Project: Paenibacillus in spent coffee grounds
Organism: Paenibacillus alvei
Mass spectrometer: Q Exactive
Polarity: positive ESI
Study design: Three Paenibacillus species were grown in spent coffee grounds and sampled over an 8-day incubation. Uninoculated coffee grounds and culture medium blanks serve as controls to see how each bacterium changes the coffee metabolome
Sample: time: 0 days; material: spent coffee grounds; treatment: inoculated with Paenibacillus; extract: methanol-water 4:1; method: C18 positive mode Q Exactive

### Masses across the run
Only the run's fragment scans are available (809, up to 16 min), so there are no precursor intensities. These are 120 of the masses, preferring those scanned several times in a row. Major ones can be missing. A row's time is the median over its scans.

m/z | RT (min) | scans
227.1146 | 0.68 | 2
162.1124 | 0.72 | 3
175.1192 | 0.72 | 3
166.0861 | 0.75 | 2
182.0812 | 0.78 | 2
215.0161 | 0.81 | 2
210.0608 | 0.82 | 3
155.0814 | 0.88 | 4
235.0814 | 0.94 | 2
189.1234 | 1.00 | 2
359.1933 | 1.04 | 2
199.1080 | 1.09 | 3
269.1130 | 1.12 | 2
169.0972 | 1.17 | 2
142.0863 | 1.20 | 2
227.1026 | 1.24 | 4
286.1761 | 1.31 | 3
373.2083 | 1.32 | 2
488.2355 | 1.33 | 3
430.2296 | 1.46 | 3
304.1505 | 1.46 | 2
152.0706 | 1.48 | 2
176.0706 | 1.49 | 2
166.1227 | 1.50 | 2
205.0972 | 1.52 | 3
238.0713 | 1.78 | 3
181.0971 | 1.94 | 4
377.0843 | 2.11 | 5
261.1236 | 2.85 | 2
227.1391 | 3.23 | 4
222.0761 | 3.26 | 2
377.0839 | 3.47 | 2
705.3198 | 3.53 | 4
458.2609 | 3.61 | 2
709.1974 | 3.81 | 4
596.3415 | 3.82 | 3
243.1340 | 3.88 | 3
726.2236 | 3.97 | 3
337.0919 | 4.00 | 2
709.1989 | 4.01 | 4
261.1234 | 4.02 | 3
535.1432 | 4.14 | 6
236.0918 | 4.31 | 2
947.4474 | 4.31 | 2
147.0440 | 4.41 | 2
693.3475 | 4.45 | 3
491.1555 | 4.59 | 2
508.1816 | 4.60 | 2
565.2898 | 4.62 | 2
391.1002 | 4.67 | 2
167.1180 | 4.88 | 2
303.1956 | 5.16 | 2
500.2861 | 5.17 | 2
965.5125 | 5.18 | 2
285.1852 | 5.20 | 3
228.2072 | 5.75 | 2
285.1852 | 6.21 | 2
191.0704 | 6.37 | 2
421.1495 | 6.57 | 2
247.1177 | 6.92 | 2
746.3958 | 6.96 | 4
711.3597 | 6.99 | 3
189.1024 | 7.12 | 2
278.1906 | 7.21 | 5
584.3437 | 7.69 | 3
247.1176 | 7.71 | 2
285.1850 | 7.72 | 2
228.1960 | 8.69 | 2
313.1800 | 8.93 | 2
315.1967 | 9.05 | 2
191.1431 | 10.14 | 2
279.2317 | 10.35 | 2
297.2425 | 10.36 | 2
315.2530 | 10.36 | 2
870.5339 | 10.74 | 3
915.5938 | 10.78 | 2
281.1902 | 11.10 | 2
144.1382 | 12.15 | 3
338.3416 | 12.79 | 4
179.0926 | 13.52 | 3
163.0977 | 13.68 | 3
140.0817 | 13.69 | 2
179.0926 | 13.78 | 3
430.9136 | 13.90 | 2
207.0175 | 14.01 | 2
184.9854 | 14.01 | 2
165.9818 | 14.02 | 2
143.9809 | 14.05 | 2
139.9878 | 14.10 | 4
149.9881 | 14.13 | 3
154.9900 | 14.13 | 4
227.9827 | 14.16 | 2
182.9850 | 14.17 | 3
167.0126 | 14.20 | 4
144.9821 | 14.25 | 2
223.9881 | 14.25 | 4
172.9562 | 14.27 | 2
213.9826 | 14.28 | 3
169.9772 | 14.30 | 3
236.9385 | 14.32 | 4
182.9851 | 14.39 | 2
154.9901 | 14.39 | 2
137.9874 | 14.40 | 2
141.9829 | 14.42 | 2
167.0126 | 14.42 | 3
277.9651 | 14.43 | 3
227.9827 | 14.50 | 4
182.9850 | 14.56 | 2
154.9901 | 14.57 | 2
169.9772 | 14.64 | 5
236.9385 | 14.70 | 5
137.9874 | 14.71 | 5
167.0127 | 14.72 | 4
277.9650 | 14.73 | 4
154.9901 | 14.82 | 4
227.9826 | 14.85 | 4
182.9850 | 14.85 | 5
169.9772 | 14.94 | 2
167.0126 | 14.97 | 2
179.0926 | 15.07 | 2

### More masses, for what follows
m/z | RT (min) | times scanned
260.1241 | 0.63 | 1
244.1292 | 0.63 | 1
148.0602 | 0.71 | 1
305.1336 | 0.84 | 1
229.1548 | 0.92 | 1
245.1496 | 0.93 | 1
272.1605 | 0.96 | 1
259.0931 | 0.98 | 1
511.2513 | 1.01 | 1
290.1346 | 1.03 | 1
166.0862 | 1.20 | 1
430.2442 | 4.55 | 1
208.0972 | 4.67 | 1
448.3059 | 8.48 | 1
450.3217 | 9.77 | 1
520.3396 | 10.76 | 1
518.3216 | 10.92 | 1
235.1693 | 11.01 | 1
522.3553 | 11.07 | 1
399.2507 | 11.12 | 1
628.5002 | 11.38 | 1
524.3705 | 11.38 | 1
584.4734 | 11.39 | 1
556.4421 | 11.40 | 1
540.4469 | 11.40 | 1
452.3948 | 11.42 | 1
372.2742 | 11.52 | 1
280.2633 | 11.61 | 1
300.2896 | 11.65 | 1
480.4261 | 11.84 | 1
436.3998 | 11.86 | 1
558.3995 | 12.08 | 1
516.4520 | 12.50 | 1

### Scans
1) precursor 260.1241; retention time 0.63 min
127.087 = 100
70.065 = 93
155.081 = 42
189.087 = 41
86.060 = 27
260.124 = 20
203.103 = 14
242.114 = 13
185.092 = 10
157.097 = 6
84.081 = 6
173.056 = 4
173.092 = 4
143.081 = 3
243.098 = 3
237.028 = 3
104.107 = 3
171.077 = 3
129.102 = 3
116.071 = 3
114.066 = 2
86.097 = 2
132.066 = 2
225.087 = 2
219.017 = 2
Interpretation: [M+H]+ of C10H17N3O5; a weak lead is Gly-Pro-Ser, NCC(=O)N1CCCC1C(=O)NC(CO)C(=O)O or something close to it.
Annotated peaks:
m/z 70.065 C4H8N+ loss of C6H10N2O5
m/z 84.081 C5H10N+ loss of C5H8N2O5
m/z 86.060 C4H8NO+ loss of C6H10N2O4
m/z 127.087 C6H11N2O+ loss of C4H7NO4
m/z 155.081 C7H11N2O2+ loss of C3H7NO3
m/z 157.097 C7H13N2O2+ loss of C3H5NO3
m/z 173.056 C6H9N2O4+ loss of C4H9NO
m/z 185.092 C8H13N2O3+ loss of C2H5NO2
m/z 189.087 C7H13N2O4+ loss of C3H5NO
m/z 203.103 C8H15N2O4+ loss of C2H3NO
m/z 242.114 C10H16N3O4+ loss of H2O
m/z 260.124 precursor

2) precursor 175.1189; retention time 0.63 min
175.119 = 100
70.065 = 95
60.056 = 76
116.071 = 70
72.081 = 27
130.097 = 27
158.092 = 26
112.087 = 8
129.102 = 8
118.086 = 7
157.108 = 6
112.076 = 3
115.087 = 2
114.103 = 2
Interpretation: [M+H]+ of Arginine (C6H14N4O2); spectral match. N=C(N)NCCCC(N)C(=O)O.
Annotated peaks:
m/z 70.065 C4H8N+ loss of C2H7N3O2
m/z 72.081 C4H10N+ loss of C2H5N3O2
m/z 112.087 C5H10N3+ loss of CH5NO2
m/z 114.103 C5H12N3+ loss of CH3NO2
m/z 115.087 C5H11N2O+ loss of CH4N2O
m/z 116.071 C5H10NO2+ loss of CH5N3
m/z 130.097 C5H12N3O+ loss of CH3NO
m/z 157.108 C6H13N4O+ loss of H2O
m/z 158.092 C6H12N3O2+ loss of NH3
m/z 175.119 precursor

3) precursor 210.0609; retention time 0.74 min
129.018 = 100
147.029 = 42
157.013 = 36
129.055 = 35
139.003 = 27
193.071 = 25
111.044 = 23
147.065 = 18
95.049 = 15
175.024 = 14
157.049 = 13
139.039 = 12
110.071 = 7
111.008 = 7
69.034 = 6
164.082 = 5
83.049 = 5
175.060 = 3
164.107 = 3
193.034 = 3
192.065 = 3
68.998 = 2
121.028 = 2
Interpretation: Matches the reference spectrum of Citric acid. Formula C6H8O7, ion [M+NH4]+, structure O=C(O)CC(O)(CC(=O)O)C(=O)O. (Organic acids and derivatives / Carboxylic acids and derivatives).
Annotated peaks:
m/z 68.998 C3HO2+
m/z 69.034 C4H5O+ loss of C2H7NO6
m/z 83.049 C5H7O+ loss of CH5NO6
m/z 111.008 C5H3O3+
m/z 129.018 C5H5O4+
m/z 147.029 C5H7O5+ loss of CH5NO2
m/z 157.013 C6H5O5+ loss of 2 H2O + NH3
m/z 175.024 C6H7O6+ loss of H2O + NH3
m/z 193.034 C6H9O7+ loss of NH3

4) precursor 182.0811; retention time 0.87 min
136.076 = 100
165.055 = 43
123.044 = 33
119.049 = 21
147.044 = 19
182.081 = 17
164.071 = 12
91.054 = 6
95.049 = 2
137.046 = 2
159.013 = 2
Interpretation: Level 2: Tyrosine | C9H11NO3 | [M+H]+ | OC(=O)C(N)Cc1ccc(O)cc1 No standard was run, so an isomer is possible. Belongs to Organic acids and derivatives / Carboxylic acids and derivatives.
Annotated peaks:
m/z 91.054 C7H7+ loss of C2H5NO3
m/z 95.049 C6H7O+ loss of C3H5NO2
m/z 119.049 C8H7O+ loss of CH5NO2
m/z 123.044 C7H7O2+ loss of C2H5NO
m/z 136.076 C8H10NO+ loss of CH2O2
m/z 147.044 C9H7O2+ loss of H2O + NH3
m/z 165.055 C9H9O3+ loss of NH3
m/z 182.081 precursor

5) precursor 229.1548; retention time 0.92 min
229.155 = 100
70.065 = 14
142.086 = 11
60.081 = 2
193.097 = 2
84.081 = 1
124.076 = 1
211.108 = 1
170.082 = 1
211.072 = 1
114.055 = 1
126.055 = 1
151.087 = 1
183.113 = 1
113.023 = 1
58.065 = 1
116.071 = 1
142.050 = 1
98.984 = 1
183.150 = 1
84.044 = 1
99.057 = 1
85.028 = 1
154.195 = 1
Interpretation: Tentatively Tmap, CC(C(=O)N1CCCC1C(=O)[O-])[N+](C)(C)C (C11H21N2O3, [M]+). Likely class: Carboxylic acids and derivatives.
Annotated peaks:
m/z 58.065 C3H8N+ loss of C8H13NO3
m/z 60.081 C3H10N+ loss of C8H11NO3
m/z 70.065 C4H8N+ loss of C7H13NO3
m/z 84.044 C4H6NO+ loss of C7H15NO2
m/z 84.081 C5H10N+ loss of C6H11NO3
m/z 85.028 C4H5O2+ loss of C7H16N2O
m/z 113.023 C5H5O3+ loss of C6H16N2
m/z 114.055 C5H8NO2+ loss of C6H13NO
m/z 116.071 C5H10NO2+ loss of C6H11NO
m/z 124.076 C7H10NO+ loss of C4H11NO2
m/z 126.055 C6H8NO2+ loss of C5H13NO
m/z 142.050 C6H8NO3+ loss of C5H13N
m/z 142.086 C7H12NO2+ loss of C4H9NO
m/z 151.087 C8H11N2O+
m/z 170.082 C8H12NO3+ loss of C3H9N
m/z 183.113 C9H15N2O2+ loss of C2H6O
m/z 229.155 precursor
Chance of each structure for C11H20N2O3 [M]+:
Tmap, CC(C(=O)N1CCCC1C(=O)[O-])[N+](C)(C)C (67%)
not listed (33%)

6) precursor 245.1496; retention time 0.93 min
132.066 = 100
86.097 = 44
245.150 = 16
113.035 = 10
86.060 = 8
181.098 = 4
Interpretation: [M+H]+ of C11H20N2O4; a weak lead is CC(C)CC(N)C(=O)N1CC(O)CC1C(=O)O or something close to it. Likely class: Carboxylic acids and derivatives.
Annotated peaks:
m/z 86.060 C4H8NO+ loss of C7H13NO3
m/z 86.097 C5H12N+ loss of C6H9NO4
m/z 113.035 C4H5N2O2+ loss of C7H16O2
m/z 132.066 C5H10NO3+ loss of C6H11NO
m/z 181.098 C9H13N2O2+
m/z 245.150 precursor

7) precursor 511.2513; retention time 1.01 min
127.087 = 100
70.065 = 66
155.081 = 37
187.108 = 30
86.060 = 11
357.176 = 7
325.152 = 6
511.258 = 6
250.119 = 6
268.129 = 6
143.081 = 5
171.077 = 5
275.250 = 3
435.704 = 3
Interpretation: [M+H]+ of C22H34N6O8; a weak lead is CC(NC(=O)C1CCCN1C(=O)CNC(=O)C1CC(O)CN1C(=O)C1CCCN1C(=O)CN)C(=O)O or something close to it. Likely class: Polypeptides.
Annotated peaks:
m/z 70.065 C4H8N+
m/z 86.060 C4H8NO+
m/z 127.087 C6H11N2O+
m/z 143.081 C6H11N2O2+
m/z 155.081 C7H11N2O2+
m/z 171.077 C7H11N2O3+
m/z 187.108 C8H15N2O3+
m/z 250.119 C12H16N3O3+
m/z 268.129 C12H18N3O4+
m/z 357.176 C15H25N4O6+ loss of C7H10N2O2

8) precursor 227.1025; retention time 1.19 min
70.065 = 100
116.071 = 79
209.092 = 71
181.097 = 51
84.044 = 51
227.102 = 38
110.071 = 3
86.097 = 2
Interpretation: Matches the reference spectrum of PyroGlu-Pro. Formula C10H14N2O4, ion [M+H]+, structure N1C(=O)CCC1C(=O)N1CCCC1C(=O)O.
Annotated peaks:
m/z 70.065 C4H8N+ pyrrolinium (proline/pyrrolidine immonium)
m/z 84.044 C4H6NO+ loss of C6H9NO3
m/z 86.097 C5H12N+ loss of C5H3NO4
m/z 116.071 C5H10NO2+ loss of C5H5NO2
m/z 181.097 C9H13N2O2+ loss of CH2O2
m/z 209.092 C10H13N2O3+ loss of H2O
m/z 227.102 precursor

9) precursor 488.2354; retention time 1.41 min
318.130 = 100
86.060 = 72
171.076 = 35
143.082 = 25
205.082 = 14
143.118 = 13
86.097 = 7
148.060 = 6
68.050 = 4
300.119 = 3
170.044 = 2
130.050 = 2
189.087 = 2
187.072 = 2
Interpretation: [M+H]+ of C20H33N5O9; a weak lead is CC(C)CC(NC(=O)CN)C(=O)N1CC(O)CC1C(=O)NCC(=O)NC(CCC(=O)O)C(=O)O or something close to it. Likely class: Carboxylic acids and derivatives.
Annotated peaks:
m/z 86.060 C4H8NO+
m/z 86.097 C5H12N+
m/z 143.082 C6H11N2O2+
m/z 143.118 C7H15N2O+
m/z 148.060 C5H10NO4+
m/z 171.076 C7H11N2O3+
m/z 205.082 C7H13N2O5+
m/z 318.130 C12H20N3O7+ loss of C8H14N2O2
Chance of each structure for C20H33N5O9 [M+H]+:
CC(C)CC(NC(=O)CN)C(=O)N1CC(O)CC1C(=O)NCC(=O)NC(CCC(=O)O)C(=O)O (38%)
CCC(C)C(NC(=O)CN)C(=O)N1CC(O)CC1C(=O)NCC(=O)NC(CCC(=O)O)C(=O)O (in silico) (4%)
not listed (58%)

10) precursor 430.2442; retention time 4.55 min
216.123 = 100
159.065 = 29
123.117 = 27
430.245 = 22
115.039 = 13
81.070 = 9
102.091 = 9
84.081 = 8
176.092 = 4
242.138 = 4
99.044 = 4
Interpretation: Likely COC(=O)CCC(=O)OCCN1C(C)(C)CC(OC(=O)CCC(=O)OC)CC1(C)C (C21H35NO8, [M+H]+). Likely class: Carboxylic acids and derivatives.
Annotated peaks:
m/z 81.070 C6H9+
m/z 84.081 C5H10N+ tetrahydropyridinium (piperidine type)
m/z 102.091 C5H12NO+
m/z 115.039 C5H7O3+
m/z 123.117 C9H15+
m/z 159.065 C7H11O4+
m/z 176.092 C7H14NO4+
m/z 216.123 C10H18NO4+
m/z 242.138 C12H20NO4+ loss of C9H16O4
m/z 430.245 precursor
Chance of each structure for C21H35NO8 [M+H]+:
COC(=O)CCC(=O)OCCN1C(C)(C)CC(OC(=O)CCC(=O)OC)CC1(C)C (78%)
not listed (22%)

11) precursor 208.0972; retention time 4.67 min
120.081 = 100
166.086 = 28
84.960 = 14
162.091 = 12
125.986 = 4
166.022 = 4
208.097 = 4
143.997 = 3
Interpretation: Neutral formula C11H13NO3 ([M+H]+); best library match N-acetylphenylalanine, SMILES CC(=O)NC(Cc1ccccc1)C(=O)O.
Annotated peaks:
m/z 120.081 C8H10N+ phenylalanine immonium
m/z 162.091 C10H12NO+ loss of CH2O2
m/z 166.086 C9H12NO2+ loss of C2H2O
m/z 208.097 precursor

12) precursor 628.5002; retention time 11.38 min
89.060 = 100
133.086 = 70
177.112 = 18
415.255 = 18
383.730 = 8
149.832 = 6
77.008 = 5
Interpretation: [M+NH4]+ of C32H66O10; a weak lead is CCCCCCCCCCCCCCOCCOCCOCCOCCOCCOCCOCCOCCOCCO or something close to it. Likely class: Organooxygen compounds.
Annotated peaks:
m/z 89.060 C4H9O2+
m/z 133.086 C6H13O3+
m/z 177.112 C8H17O4+
m/z 415.255 C18H39O10+

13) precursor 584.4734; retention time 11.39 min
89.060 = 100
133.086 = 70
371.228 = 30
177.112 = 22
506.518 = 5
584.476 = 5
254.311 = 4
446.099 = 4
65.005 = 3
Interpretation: [M+NH4]+ of C30H62O9; a weak lead is CCCCCCCCCCCCCCOCCOCCOCCOCCOCCOCCOCCOCCO or something close to it.
Annotated peaks:
m/z 89.060 C4H9O2+
m/z 133.086 C6H13O3+
m/z 177.112 C8H17O4+
m/z 371.228 C16H35O9+
m/z 584.476 precursor

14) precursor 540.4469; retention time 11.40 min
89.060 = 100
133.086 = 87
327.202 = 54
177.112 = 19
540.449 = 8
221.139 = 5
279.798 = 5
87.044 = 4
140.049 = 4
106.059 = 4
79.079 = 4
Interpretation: [M+NH4]+ of C28H58O8; a weak lead is CCCCCCCCCCCCCCOCCOCCOCCOCCOCCOCCOCCO or something close to it. Likely class: Organooxygen compounds.
Annotated peaks:
m/z 87.044 C4H7O2+
m/z 327.202 C14H31O8+
m/z 540.449 precursor

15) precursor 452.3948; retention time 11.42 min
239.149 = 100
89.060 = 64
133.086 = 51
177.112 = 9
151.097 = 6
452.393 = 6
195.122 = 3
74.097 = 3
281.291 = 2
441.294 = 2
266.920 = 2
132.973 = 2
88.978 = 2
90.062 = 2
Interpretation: Likely CCCCCCCCCCCCCCOCCOCCOCCOCCOCCO or a close isomer (C24H50O6, [M+NH4]+). Likely class: Organooxygen compounds.
Annotated peaks:
m/z 151.097 C6H15O4+
m/z 239.149 C10H23O6+
m/z 452.393 precursor

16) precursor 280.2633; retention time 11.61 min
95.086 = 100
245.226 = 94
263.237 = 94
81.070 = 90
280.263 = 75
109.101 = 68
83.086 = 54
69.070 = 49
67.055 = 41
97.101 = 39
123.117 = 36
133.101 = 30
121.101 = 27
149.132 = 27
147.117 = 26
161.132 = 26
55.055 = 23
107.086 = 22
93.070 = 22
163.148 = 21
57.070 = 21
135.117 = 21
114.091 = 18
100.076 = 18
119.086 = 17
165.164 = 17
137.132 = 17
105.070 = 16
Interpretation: Tentatively the lipid FA 18:2 amide (C18H33NO, [M+H]+).
Annotated peaks:
m/z 55.055 C4H7+
m/z 57.070 C4H9+
m/z 67.055 C5H7+
m/z 69.070 C5H9+
m/z 81.070 C6H9+ loss of C12H25NO
m/z 83.086 C6H11+ loss of C12H23NO
m/z 93.070 C7H9+ loss of C11H25NO
m/z 95.086 C7H11+ loss of C11H23NO
m/z 97.101 C7H13+ loss of C11H21NO
m/z 100.076 C5H10NO+ loss of C13H24
m/z 105.070 C8H9+
m/z 107.086 C8H11+ loss of C10H23NO
m/z 109.101 C8H13+ loss of C10H21NO
m/z 114.091 C6H12NO+ loss of C12H22
m/z 119.086 C9H11+
m/z 121.101 C9H13+ loss of C9H21NO
m/z 123.117 C9H15+ loss of C9H19NO
m/z 133.101 C10H13+
m/z 135.117 C10H15+ loss of C8H19NO
m/z 137.132 C10H17+ loss of C8H17NO
m/z 147.117 C11H15+
m/z 149.132 C11H17+ loss of C7H17NO
m/z 163.148 C12H19+ loss of C6H15NO
m/z 165.164 C12H21+ loss of C6H13NO
m/z 245.226 C18H29+ loss of H2O + NH3
m/z 263.237 C18H31O+ loss of NH3
m/z 280.263 precursor

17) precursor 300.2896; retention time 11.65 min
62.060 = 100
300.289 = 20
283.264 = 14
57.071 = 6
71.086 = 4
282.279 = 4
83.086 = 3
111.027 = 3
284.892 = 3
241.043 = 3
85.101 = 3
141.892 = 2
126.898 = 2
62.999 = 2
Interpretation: [M+H]+ of Palmitoylethanolamide (C18H37NO2); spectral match. CCCCCCCCCCCCCCCC(=O)NCCO Shorthand NAE 16:0. The spectrum does not place double bonds or branches.
Annotated peaks:
m/z 57.071 C4H9+
m/z 62.060 C2H8NO+
m/z 71.086 C5H11+
m/z 83.086 C6H11+
m/z 85.101 C6H13+
m/z 282.279 C18H36NO+ loss of H2O
m/z 283.264 C18H35O2+ loss of NH3
m/z 300.289 precursor

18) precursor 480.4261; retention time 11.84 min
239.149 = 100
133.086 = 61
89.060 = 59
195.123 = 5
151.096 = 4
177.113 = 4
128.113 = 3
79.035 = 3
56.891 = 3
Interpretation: [M+NH4]+ of C26H54O6; a weak lead is 2-[2-[2-[2-(2-hexadecoxyethoxy)ethoxy]ethoxy]ethoxy]ethanol, CCCCCCCCCCCCCCCCOCCOCCOCCOCCOCCO or something close to it. Likely class: Organooxygen compounds.
Annotated peaks:
m/z 151.096 C6H15O4+
m/z 195.123 C8H19O5+
m/z 239.149 C10H23O6+

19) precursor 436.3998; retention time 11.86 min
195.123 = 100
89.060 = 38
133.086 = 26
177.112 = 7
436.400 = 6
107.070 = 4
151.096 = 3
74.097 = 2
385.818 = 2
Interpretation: [M+NH4]+ of C24H50O5; a weak lead is 2-[2-[2-(2-hexadecoxyethoxy)ethoxy]ethoxy]ethanol, CCCCCCCCCCCCCCCCOCCOCCOCCOCCO or something close to it. Likely class: Organooxygen compounds.
Annotated peaks:
m/z 195.123 C8H19O5+
m/z 436.400 precursor

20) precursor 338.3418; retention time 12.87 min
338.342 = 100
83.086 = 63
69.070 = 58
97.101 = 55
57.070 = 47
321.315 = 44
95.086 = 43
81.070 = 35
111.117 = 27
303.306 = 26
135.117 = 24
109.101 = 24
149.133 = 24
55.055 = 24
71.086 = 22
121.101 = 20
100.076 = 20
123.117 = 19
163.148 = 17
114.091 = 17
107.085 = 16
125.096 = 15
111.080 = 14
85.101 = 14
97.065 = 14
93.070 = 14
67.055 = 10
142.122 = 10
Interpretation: FA 22:1 amide, C22H43NO, [M+H]+ (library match). The chain is known only by its carbons and double bonds.
Annotated peaks:
m/z 55.055 C4H7+
m/z 57.070 C4H9+
m/z 67.055 C5H7+
m/z 69.070 C5H9+
m/z 71.086 C5H11+
m/z 81.070 C6H9+
m/z 83.086 C6H11+
m/z 85.101 C6H13+
m/z 93.070 C7H9+
m/z 95.086 C7H11+
m/z 97.065 C6H9O+
m/z 97.101 C7H13+
m/z 100.076 C5H10NO+
m/z 107.085 C8H11+
m/z 109.101 C8H13+
m/z 111.080 C7H11O+
m/z 111.117 C8H15+
m/z 114.091 C6H12NO+
m/z 121.101 C9H13+
m/z 123.117 C9H15+
m/z 125.096 C8H13O+
m/z 135.117 C10H15+
m/z 142.122 C8H16NO+ loss of C14H28
m/z 149.133 C11H17+
m/z 163.148 C12H19+
m/z 321.315 C22H41O+ loss of NH3
m/z 338.342 precursor

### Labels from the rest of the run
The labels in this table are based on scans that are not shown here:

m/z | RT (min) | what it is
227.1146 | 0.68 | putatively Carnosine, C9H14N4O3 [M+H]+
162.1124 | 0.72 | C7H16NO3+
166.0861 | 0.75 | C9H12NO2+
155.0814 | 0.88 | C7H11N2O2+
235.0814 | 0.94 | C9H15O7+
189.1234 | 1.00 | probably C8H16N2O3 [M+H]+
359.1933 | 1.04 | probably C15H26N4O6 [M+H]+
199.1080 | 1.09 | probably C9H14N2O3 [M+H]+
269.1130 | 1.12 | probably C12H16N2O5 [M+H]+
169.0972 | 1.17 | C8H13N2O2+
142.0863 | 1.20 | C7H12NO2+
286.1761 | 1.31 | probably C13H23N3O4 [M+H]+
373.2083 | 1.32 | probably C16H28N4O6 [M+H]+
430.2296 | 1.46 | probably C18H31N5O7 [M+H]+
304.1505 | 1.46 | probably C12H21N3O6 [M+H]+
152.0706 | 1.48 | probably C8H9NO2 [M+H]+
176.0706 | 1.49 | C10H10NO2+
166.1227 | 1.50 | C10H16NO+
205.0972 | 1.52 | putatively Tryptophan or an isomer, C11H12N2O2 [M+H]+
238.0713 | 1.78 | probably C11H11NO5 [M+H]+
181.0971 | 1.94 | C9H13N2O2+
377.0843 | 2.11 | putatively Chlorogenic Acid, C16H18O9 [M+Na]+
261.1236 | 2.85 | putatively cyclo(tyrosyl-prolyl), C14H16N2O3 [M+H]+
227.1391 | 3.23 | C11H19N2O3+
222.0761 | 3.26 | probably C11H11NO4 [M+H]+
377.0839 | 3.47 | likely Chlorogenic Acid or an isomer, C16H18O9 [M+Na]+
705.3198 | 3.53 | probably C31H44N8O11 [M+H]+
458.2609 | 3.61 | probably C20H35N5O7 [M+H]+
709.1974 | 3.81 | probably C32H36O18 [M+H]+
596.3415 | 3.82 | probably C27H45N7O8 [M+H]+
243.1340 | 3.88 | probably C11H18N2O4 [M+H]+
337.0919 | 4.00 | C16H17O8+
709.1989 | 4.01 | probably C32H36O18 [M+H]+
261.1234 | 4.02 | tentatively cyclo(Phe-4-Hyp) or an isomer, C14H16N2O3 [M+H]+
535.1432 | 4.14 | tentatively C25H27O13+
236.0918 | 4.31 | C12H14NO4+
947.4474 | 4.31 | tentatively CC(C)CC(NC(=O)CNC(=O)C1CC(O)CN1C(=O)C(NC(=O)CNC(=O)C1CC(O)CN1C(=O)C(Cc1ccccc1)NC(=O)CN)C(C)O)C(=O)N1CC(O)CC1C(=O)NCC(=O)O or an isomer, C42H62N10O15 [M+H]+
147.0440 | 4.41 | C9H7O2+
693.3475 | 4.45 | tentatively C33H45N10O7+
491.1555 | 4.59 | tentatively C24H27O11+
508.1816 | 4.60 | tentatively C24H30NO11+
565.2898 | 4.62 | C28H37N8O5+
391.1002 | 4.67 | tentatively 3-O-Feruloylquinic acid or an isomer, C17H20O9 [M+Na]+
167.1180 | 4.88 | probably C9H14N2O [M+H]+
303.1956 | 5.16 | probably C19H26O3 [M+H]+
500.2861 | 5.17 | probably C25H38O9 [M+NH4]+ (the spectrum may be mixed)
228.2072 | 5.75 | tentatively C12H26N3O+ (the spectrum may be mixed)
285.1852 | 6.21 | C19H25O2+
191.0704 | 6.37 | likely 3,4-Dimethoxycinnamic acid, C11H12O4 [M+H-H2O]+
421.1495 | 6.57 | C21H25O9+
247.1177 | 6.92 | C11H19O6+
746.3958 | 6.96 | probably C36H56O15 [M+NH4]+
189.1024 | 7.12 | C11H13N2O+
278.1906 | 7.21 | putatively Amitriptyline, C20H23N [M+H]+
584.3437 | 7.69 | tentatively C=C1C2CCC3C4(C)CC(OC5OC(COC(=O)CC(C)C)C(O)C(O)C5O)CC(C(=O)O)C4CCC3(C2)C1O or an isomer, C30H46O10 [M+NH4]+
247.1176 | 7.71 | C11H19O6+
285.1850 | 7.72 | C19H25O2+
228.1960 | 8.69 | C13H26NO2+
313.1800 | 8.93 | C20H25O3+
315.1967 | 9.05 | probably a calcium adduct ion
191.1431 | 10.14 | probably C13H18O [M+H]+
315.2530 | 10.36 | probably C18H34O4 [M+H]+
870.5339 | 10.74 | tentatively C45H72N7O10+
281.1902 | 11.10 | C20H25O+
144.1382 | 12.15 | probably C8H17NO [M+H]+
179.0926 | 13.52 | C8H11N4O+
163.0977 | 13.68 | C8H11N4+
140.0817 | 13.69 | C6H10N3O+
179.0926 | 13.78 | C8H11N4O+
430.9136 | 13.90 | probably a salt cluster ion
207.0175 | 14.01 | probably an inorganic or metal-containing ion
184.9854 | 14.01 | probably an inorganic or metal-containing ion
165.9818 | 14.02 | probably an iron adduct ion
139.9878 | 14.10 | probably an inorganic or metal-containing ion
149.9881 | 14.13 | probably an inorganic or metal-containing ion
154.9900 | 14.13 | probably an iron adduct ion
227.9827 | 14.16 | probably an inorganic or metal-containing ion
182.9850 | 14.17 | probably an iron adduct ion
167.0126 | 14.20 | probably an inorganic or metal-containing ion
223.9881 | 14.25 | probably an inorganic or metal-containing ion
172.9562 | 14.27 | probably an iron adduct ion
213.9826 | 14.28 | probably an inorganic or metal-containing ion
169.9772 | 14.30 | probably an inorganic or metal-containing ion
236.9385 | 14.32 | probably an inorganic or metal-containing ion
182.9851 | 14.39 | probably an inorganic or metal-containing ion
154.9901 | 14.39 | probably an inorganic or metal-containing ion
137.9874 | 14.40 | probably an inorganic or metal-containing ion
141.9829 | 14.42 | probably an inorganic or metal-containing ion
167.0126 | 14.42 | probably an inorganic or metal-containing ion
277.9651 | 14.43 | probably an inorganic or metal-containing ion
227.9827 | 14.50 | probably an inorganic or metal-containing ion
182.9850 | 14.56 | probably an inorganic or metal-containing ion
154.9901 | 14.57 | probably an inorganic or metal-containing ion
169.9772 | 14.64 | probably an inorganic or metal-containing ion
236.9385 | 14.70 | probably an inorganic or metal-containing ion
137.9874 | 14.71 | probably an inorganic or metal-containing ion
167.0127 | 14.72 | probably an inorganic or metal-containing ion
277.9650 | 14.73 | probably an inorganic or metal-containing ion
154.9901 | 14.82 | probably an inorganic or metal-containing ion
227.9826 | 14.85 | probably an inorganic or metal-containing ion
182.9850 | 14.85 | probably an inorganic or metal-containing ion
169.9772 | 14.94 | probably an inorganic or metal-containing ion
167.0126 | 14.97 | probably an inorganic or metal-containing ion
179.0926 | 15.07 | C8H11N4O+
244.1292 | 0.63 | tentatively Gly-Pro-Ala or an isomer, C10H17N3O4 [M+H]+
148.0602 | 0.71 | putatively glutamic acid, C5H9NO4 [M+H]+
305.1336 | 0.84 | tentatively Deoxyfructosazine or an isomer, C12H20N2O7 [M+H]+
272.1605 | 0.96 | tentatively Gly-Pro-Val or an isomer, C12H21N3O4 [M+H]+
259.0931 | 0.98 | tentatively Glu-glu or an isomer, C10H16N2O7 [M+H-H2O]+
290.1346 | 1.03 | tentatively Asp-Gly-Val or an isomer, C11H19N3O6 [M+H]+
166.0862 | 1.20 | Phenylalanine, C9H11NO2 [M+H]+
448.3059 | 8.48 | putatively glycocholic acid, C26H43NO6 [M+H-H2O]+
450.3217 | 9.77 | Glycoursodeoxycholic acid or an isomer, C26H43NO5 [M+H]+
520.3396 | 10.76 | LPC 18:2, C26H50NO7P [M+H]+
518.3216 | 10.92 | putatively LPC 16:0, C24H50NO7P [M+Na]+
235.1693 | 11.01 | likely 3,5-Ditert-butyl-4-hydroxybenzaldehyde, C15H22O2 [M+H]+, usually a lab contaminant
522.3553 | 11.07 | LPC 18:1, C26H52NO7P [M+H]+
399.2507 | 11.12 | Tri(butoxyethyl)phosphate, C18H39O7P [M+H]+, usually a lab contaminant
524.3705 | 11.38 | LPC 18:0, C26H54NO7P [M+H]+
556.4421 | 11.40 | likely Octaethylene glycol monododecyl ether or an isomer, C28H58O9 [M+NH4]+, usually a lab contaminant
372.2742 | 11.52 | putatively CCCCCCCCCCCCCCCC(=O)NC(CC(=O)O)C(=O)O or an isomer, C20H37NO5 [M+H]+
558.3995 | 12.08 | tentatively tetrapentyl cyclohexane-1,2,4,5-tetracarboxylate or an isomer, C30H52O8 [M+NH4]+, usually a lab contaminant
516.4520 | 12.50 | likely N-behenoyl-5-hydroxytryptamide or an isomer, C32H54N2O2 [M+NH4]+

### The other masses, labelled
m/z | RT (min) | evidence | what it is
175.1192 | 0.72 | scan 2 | putatively Arginine, C6H14N4O2 [M+H]+
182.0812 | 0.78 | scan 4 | putatively Tyrosine, C9H11NO3 [M+H]+
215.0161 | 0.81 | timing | probably [M+Na]+ of the molecule that gives 210.0608 (putatively Citric acid)
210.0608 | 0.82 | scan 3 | putatively Citric acid, C6H8O7 [M+NH4]+
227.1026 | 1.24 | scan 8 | putatively PyroGlu-Pro, C10H14N2O4 [M+H]+
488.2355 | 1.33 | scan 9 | tentatively CC(C)CC(NC(=O)CN)C(=O)N1CC(O)CC1C(=O)NCC(=O)NC(CCC(=O)O)C(=O)O or an isomer, C20H33N5O9 [M+H]+
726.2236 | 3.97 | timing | probably [M+NH4]+ of the molecule that gives 709.1989 (C32H36O18)
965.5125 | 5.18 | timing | probably [2M+H]+ of the molecule that gives 500.2861 (C25H38O9)
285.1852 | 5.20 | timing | probably [M+H-H2O]+ of the molecule that gives 303.1956 (C19H26O3)
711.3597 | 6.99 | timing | probably [M+H-H2O]+ of the molecule that gives 746.3958 (C36H56O15)
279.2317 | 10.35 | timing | probably [M+H-2H2O]+ of the molecule that gives 315.2530 (C18H34O4)
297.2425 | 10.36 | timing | probably [M+H-H2O]+ of the molecule that gives 315.2530 (C18H34O4)
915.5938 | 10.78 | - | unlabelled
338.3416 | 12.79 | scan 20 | putatively FA 22:1 amide, C22H43NO [M+H]+, usually a lab contaminant
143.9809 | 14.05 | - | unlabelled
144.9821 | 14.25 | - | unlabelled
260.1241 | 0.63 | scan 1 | tentatively Gly-Pro-Ser or an isomer, C10H17N3O5 [M+H]+
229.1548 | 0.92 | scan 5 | tentatively Tmap, C11H21N2O3 [M]+
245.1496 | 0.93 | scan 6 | tentatively CC(C)CC(N)C(=O)N1CC(O)CC1C(=O)O or an isomer, C11H20N2O4 [M+H]+
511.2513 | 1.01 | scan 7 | tentatively CC(NC(=O)C1CCCN1C(=O)CNC(=O)C1CC(O)CN1C(=O)C1CCCN1C(=O)CN)C(=O)O or an isomer, C22H34N6O8 [M+H]+
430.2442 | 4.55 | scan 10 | likely COC(=O)CCC(=O)OCCN1C(C)(C)CC(OC(=O)CCC(=O)OC)CC1(C)C, C21H35NO8 [M+H]+, usually a lab contaminant
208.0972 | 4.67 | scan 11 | putatively N-acetylphenylalanine, C11H13NO3 [M+H]+
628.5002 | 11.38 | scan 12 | tentatively CCCCCCCCCCCCCCOCCOCCOCCOCCOCCOCCOCCOCCOCCO or an isomer, C32H66O10 [M+NH4]+, usually a lab contaminant
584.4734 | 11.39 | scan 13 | tentatively CCCCCCCCCCCCCCOCCOCCOCCOCCOCCOCCOCCOCCO or an isomer, C30H62O9 [M+NH4]+, usually a lab contaminant
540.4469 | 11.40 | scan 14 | tentatively CCCCCCCCCCCCCCOCCOCCOCCOCCOCCOCCOCCO or an isomer, C28H58O8 [M+NH4]+, usually a lab contaminant
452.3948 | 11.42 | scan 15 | likely CCCCCCCCCCCCCCOCCOCCOCCOCCOCCO or an isomer, C24H50O6 [M+NH4]+, usually a lab contaminant
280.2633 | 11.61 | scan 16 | tentatively FA 18:2 amide, C18H33NO [M+H]+
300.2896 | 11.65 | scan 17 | putatively Palmitoylethanolamide or an isomer, C18H37NO2 [M+H]+
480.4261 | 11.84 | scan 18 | tentatively 2-[2-[2-[2-(2-hexadecoxyethoxy)ethoxy]ethoxy]ethoxy]ethanol or an isomer, C26H54O6 [M+NH4]+, usually a lab contaminant
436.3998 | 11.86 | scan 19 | tentatively 2-[2-[2-(2-hexadecoxyethoxy)ethoxy]ethoxy]ethanol or an isomer, C24H50O5 [M+NH4]+, usually a lab contaminant

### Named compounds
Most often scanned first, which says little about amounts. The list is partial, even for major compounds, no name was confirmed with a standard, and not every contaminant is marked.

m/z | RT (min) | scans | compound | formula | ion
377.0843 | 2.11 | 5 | putatively Chlorogenic Acid | C16H18O9 | [M+Na]+
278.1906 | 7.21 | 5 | putatively Amitriptyline | C20H23N | [M+H]+
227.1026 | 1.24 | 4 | putatively PyroGlu-Pro | C10H14N2O4 | [M+H]+
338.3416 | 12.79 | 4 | putatively FA 22:1 amide, usually a lab contaminant | C22H43NO | [M+H]+
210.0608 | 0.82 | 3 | putatively Citric acid | C6H8O7 | [M+NH4]+
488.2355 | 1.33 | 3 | tentatively CC(C)CC(NC(=O)CN)C(=O)N1CC(O)CC1C(=O)NCC(=O)NC(CCC(=O)O)C(=O)O or an isomer | C20H33N5O9 | [M+H]+
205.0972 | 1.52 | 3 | putatively Tryptophan or an isomer | C11H12N2O2 | [M+H]+
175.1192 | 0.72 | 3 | putatively Arginine | C6H14N4O2 | [M+H]+
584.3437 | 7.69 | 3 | tentatively C=C1C2CCC3C4(C)CC(OC5OC(COC(=O)CC(C)C)C(O)C(O)C5O)CC(C(=O)O)C4CCC3(C2)C1O or an isomer | C30H46O10 | [M+NH4]+
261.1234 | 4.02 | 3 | tentatively cyclo(Phe-4-Hyp) or an isomer | C14H16N2O3 | [M+H]+
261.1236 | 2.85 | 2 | putatively cyclo(tyrosyl-prolyl) | C14H16N2O3 | [M+H]+
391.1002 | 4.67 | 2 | tentatively 3-O-Feruloylquinic acid or an isomer | C17H20O9 | [M+Na]+
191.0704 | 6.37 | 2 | likely 3,4-Dimethoxycinnamic acid | C11H12O4 | [M+H-H2O]+
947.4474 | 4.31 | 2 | tentatively CC(C)CC(NC(=O)CNC(=O)C1CC(O)CN1C(=O)C(NC(=O)CNC(=O)C1CC(O)CN1C(=O)C(Cc1ccccc1)NC(=O)CN)C(C)O)C(=O)N1CC(O)CC1C(=O)NCC(=O)O or an isomer | C42H62N10O15 | [M+H]+
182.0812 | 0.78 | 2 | putatively Tyrosine | C9H11NO3 | [M+H]+
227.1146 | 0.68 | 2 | putatively Carnosine | C9H14N4O3 | [M+H]+
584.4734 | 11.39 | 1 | tentatively CCCCCCCCCCCCCCOCCOCCOCCOCCOCCOCCOCCOCCO or an isomer, usually a lab contaminant | C30H62O9 | [M+NH4]+
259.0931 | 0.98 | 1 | tentatively Glu-glu or an isomer | C10H16N2O7 | [M+H-H2O]+
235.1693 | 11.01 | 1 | likely 3,5-Ditert-butyl-4-hydroxybenzaldehyde, usually a lab contaminant | C15H22O2 | [M+H]+
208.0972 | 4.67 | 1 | putatively N-acetylphenylalanine | C11H13NO3 | [M+H]+
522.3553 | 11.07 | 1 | LPC 18:1 | C26H52NO7P | [M+H]+
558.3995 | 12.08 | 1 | tentatively tetrapentyl cyclohexane-1,2,4,5-tetracarboxylate or an isomer, usually a lab contaminant | C30H52O8 | [M+NH4]+
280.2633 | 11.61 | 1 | tentatively FA 18:2 amide | C18H33NO | [M+H]+
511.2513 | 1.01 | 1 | tentatively CC(NC(=O)C1CCCN1C(=O)CNC(=O)C1CC(O)CN1C(=O)C1CCCN1C(=O)CN)C(=O)O or an isomer | C22H34N6O8 | [M+H]+
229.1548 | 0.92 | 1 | tentatively Tmap | C11H21N2O3 | [M]+
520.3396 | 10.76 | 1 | LPC 18:2 | C26H50NO7P | [M+H]+
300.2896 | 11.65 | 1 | putatively Palmitoylethanolamide or an isomer | C18H37NO2 | [M+H]+
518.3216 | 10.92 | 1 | putatively LPC 16:0 | C24H50NO7P | [M+Na]+
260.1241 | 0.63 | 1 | tentatively Gly-Pro-Ser or an isomer | C10H17N3O5 | [M+H]+
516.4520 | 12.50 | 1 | likely N-behenoyl-5-hydroxytryptamide or an isomer | C32H54N2O2 | [M+NH4]+
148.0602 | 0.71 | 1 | putatively glutamic acid | C5H9NO4 | [M+H]+
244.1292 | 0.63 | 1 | tentatively Gly-Pro-Ala or an isomer | C10H17N3O4 | [M+H]+
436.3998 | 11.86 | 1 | tentatively 2-[2-[2-(2-hexadecoxyethoxy)ethoxy]ethoxy]ethanol or an isomer, usually a lab contaminant | C24H50O5 | [M+NH4]+
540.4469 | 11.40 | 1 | tentatively CCCCCCCCCCCCCCOCCOCCOCCOCCOCCOCCOCCO or an isomer, usually a lab contaminant | C28H58O8 | [M+NH4]+
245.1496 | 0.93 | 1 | tentatively CC(C)CC(N)C(=O)N1CC(O)CC1C(=O)O or an isomer | C11H20N2O4 | [M+H]+
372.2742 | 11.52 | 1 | putatively CCCCCCCCCCCCCCCC(=O)NC(CC(=O)O)C(=O)O or an isomer | C20H37NO5 | [M+H]+
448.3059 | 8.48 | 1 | putatively glycocholic acid | C26H43NO6 | [M+H-H2O]+
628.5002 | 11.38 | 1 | tentatively CCCCCCCCCCCCCCOCCOCCOCCOCCOCCOCCOCCOCCOCCO or an isomer, usually a lab contaminant | C32H66O10 | [M+NH4]+
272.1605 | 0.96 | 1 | tentatively Gly-Pro-Val or an isomer | C12H21N3O4 | [M+H]+
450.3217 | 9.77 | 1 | Glycoursodeoxycholic acid or an isomer | C26H43NO5 | [M+H]+
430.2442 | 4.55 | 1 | likely COC(=O)CCC(=O)OCCN1C(C)(C)CC(OC(=O)CCC(=O)OC)CC1(C)C, usually a lab contaminant | C21H35NO8 | [M+H]+
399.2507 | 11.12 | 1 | Tri(butoxyethyl)phosphate, usually a lab contaminant | C18H39O7P | [M+H]+
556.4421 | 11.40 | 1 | likely Octaethylene glycol monododecyl ether or an isomer, usually a lab contaminant | C28H58O9 | [M+NH4]+
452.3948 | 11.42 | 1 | likely CCCCCCCCCCCCCCOCCOCCOCCOCCOCCO or an isomer, usually a lab contaminant | C24H50O6 | [M+NH4]+
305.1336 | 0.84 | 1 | tentatively Deoxyfructosazine or an isomer | C12H20N2O7 | [M+H]+
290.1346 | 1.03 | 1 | tentatively Asp-Gly-Val or an isomer | C11H19N3O6 | [M+H]+
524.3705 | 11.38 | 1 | LPC 18:0 | C26H54NO7P | [M+H]+
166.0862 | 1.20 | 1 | Phenylalanine | C9H11NO2 | [M+H]+
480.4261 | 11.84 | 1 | tentatively 2-[2-[2-[2-(2-hexadecoxyethoxy)ethoxy]ethoxy]ethoxy]ethanol or an isomer, usually a lab contaminant | C26H54O6 | [M+NH4]+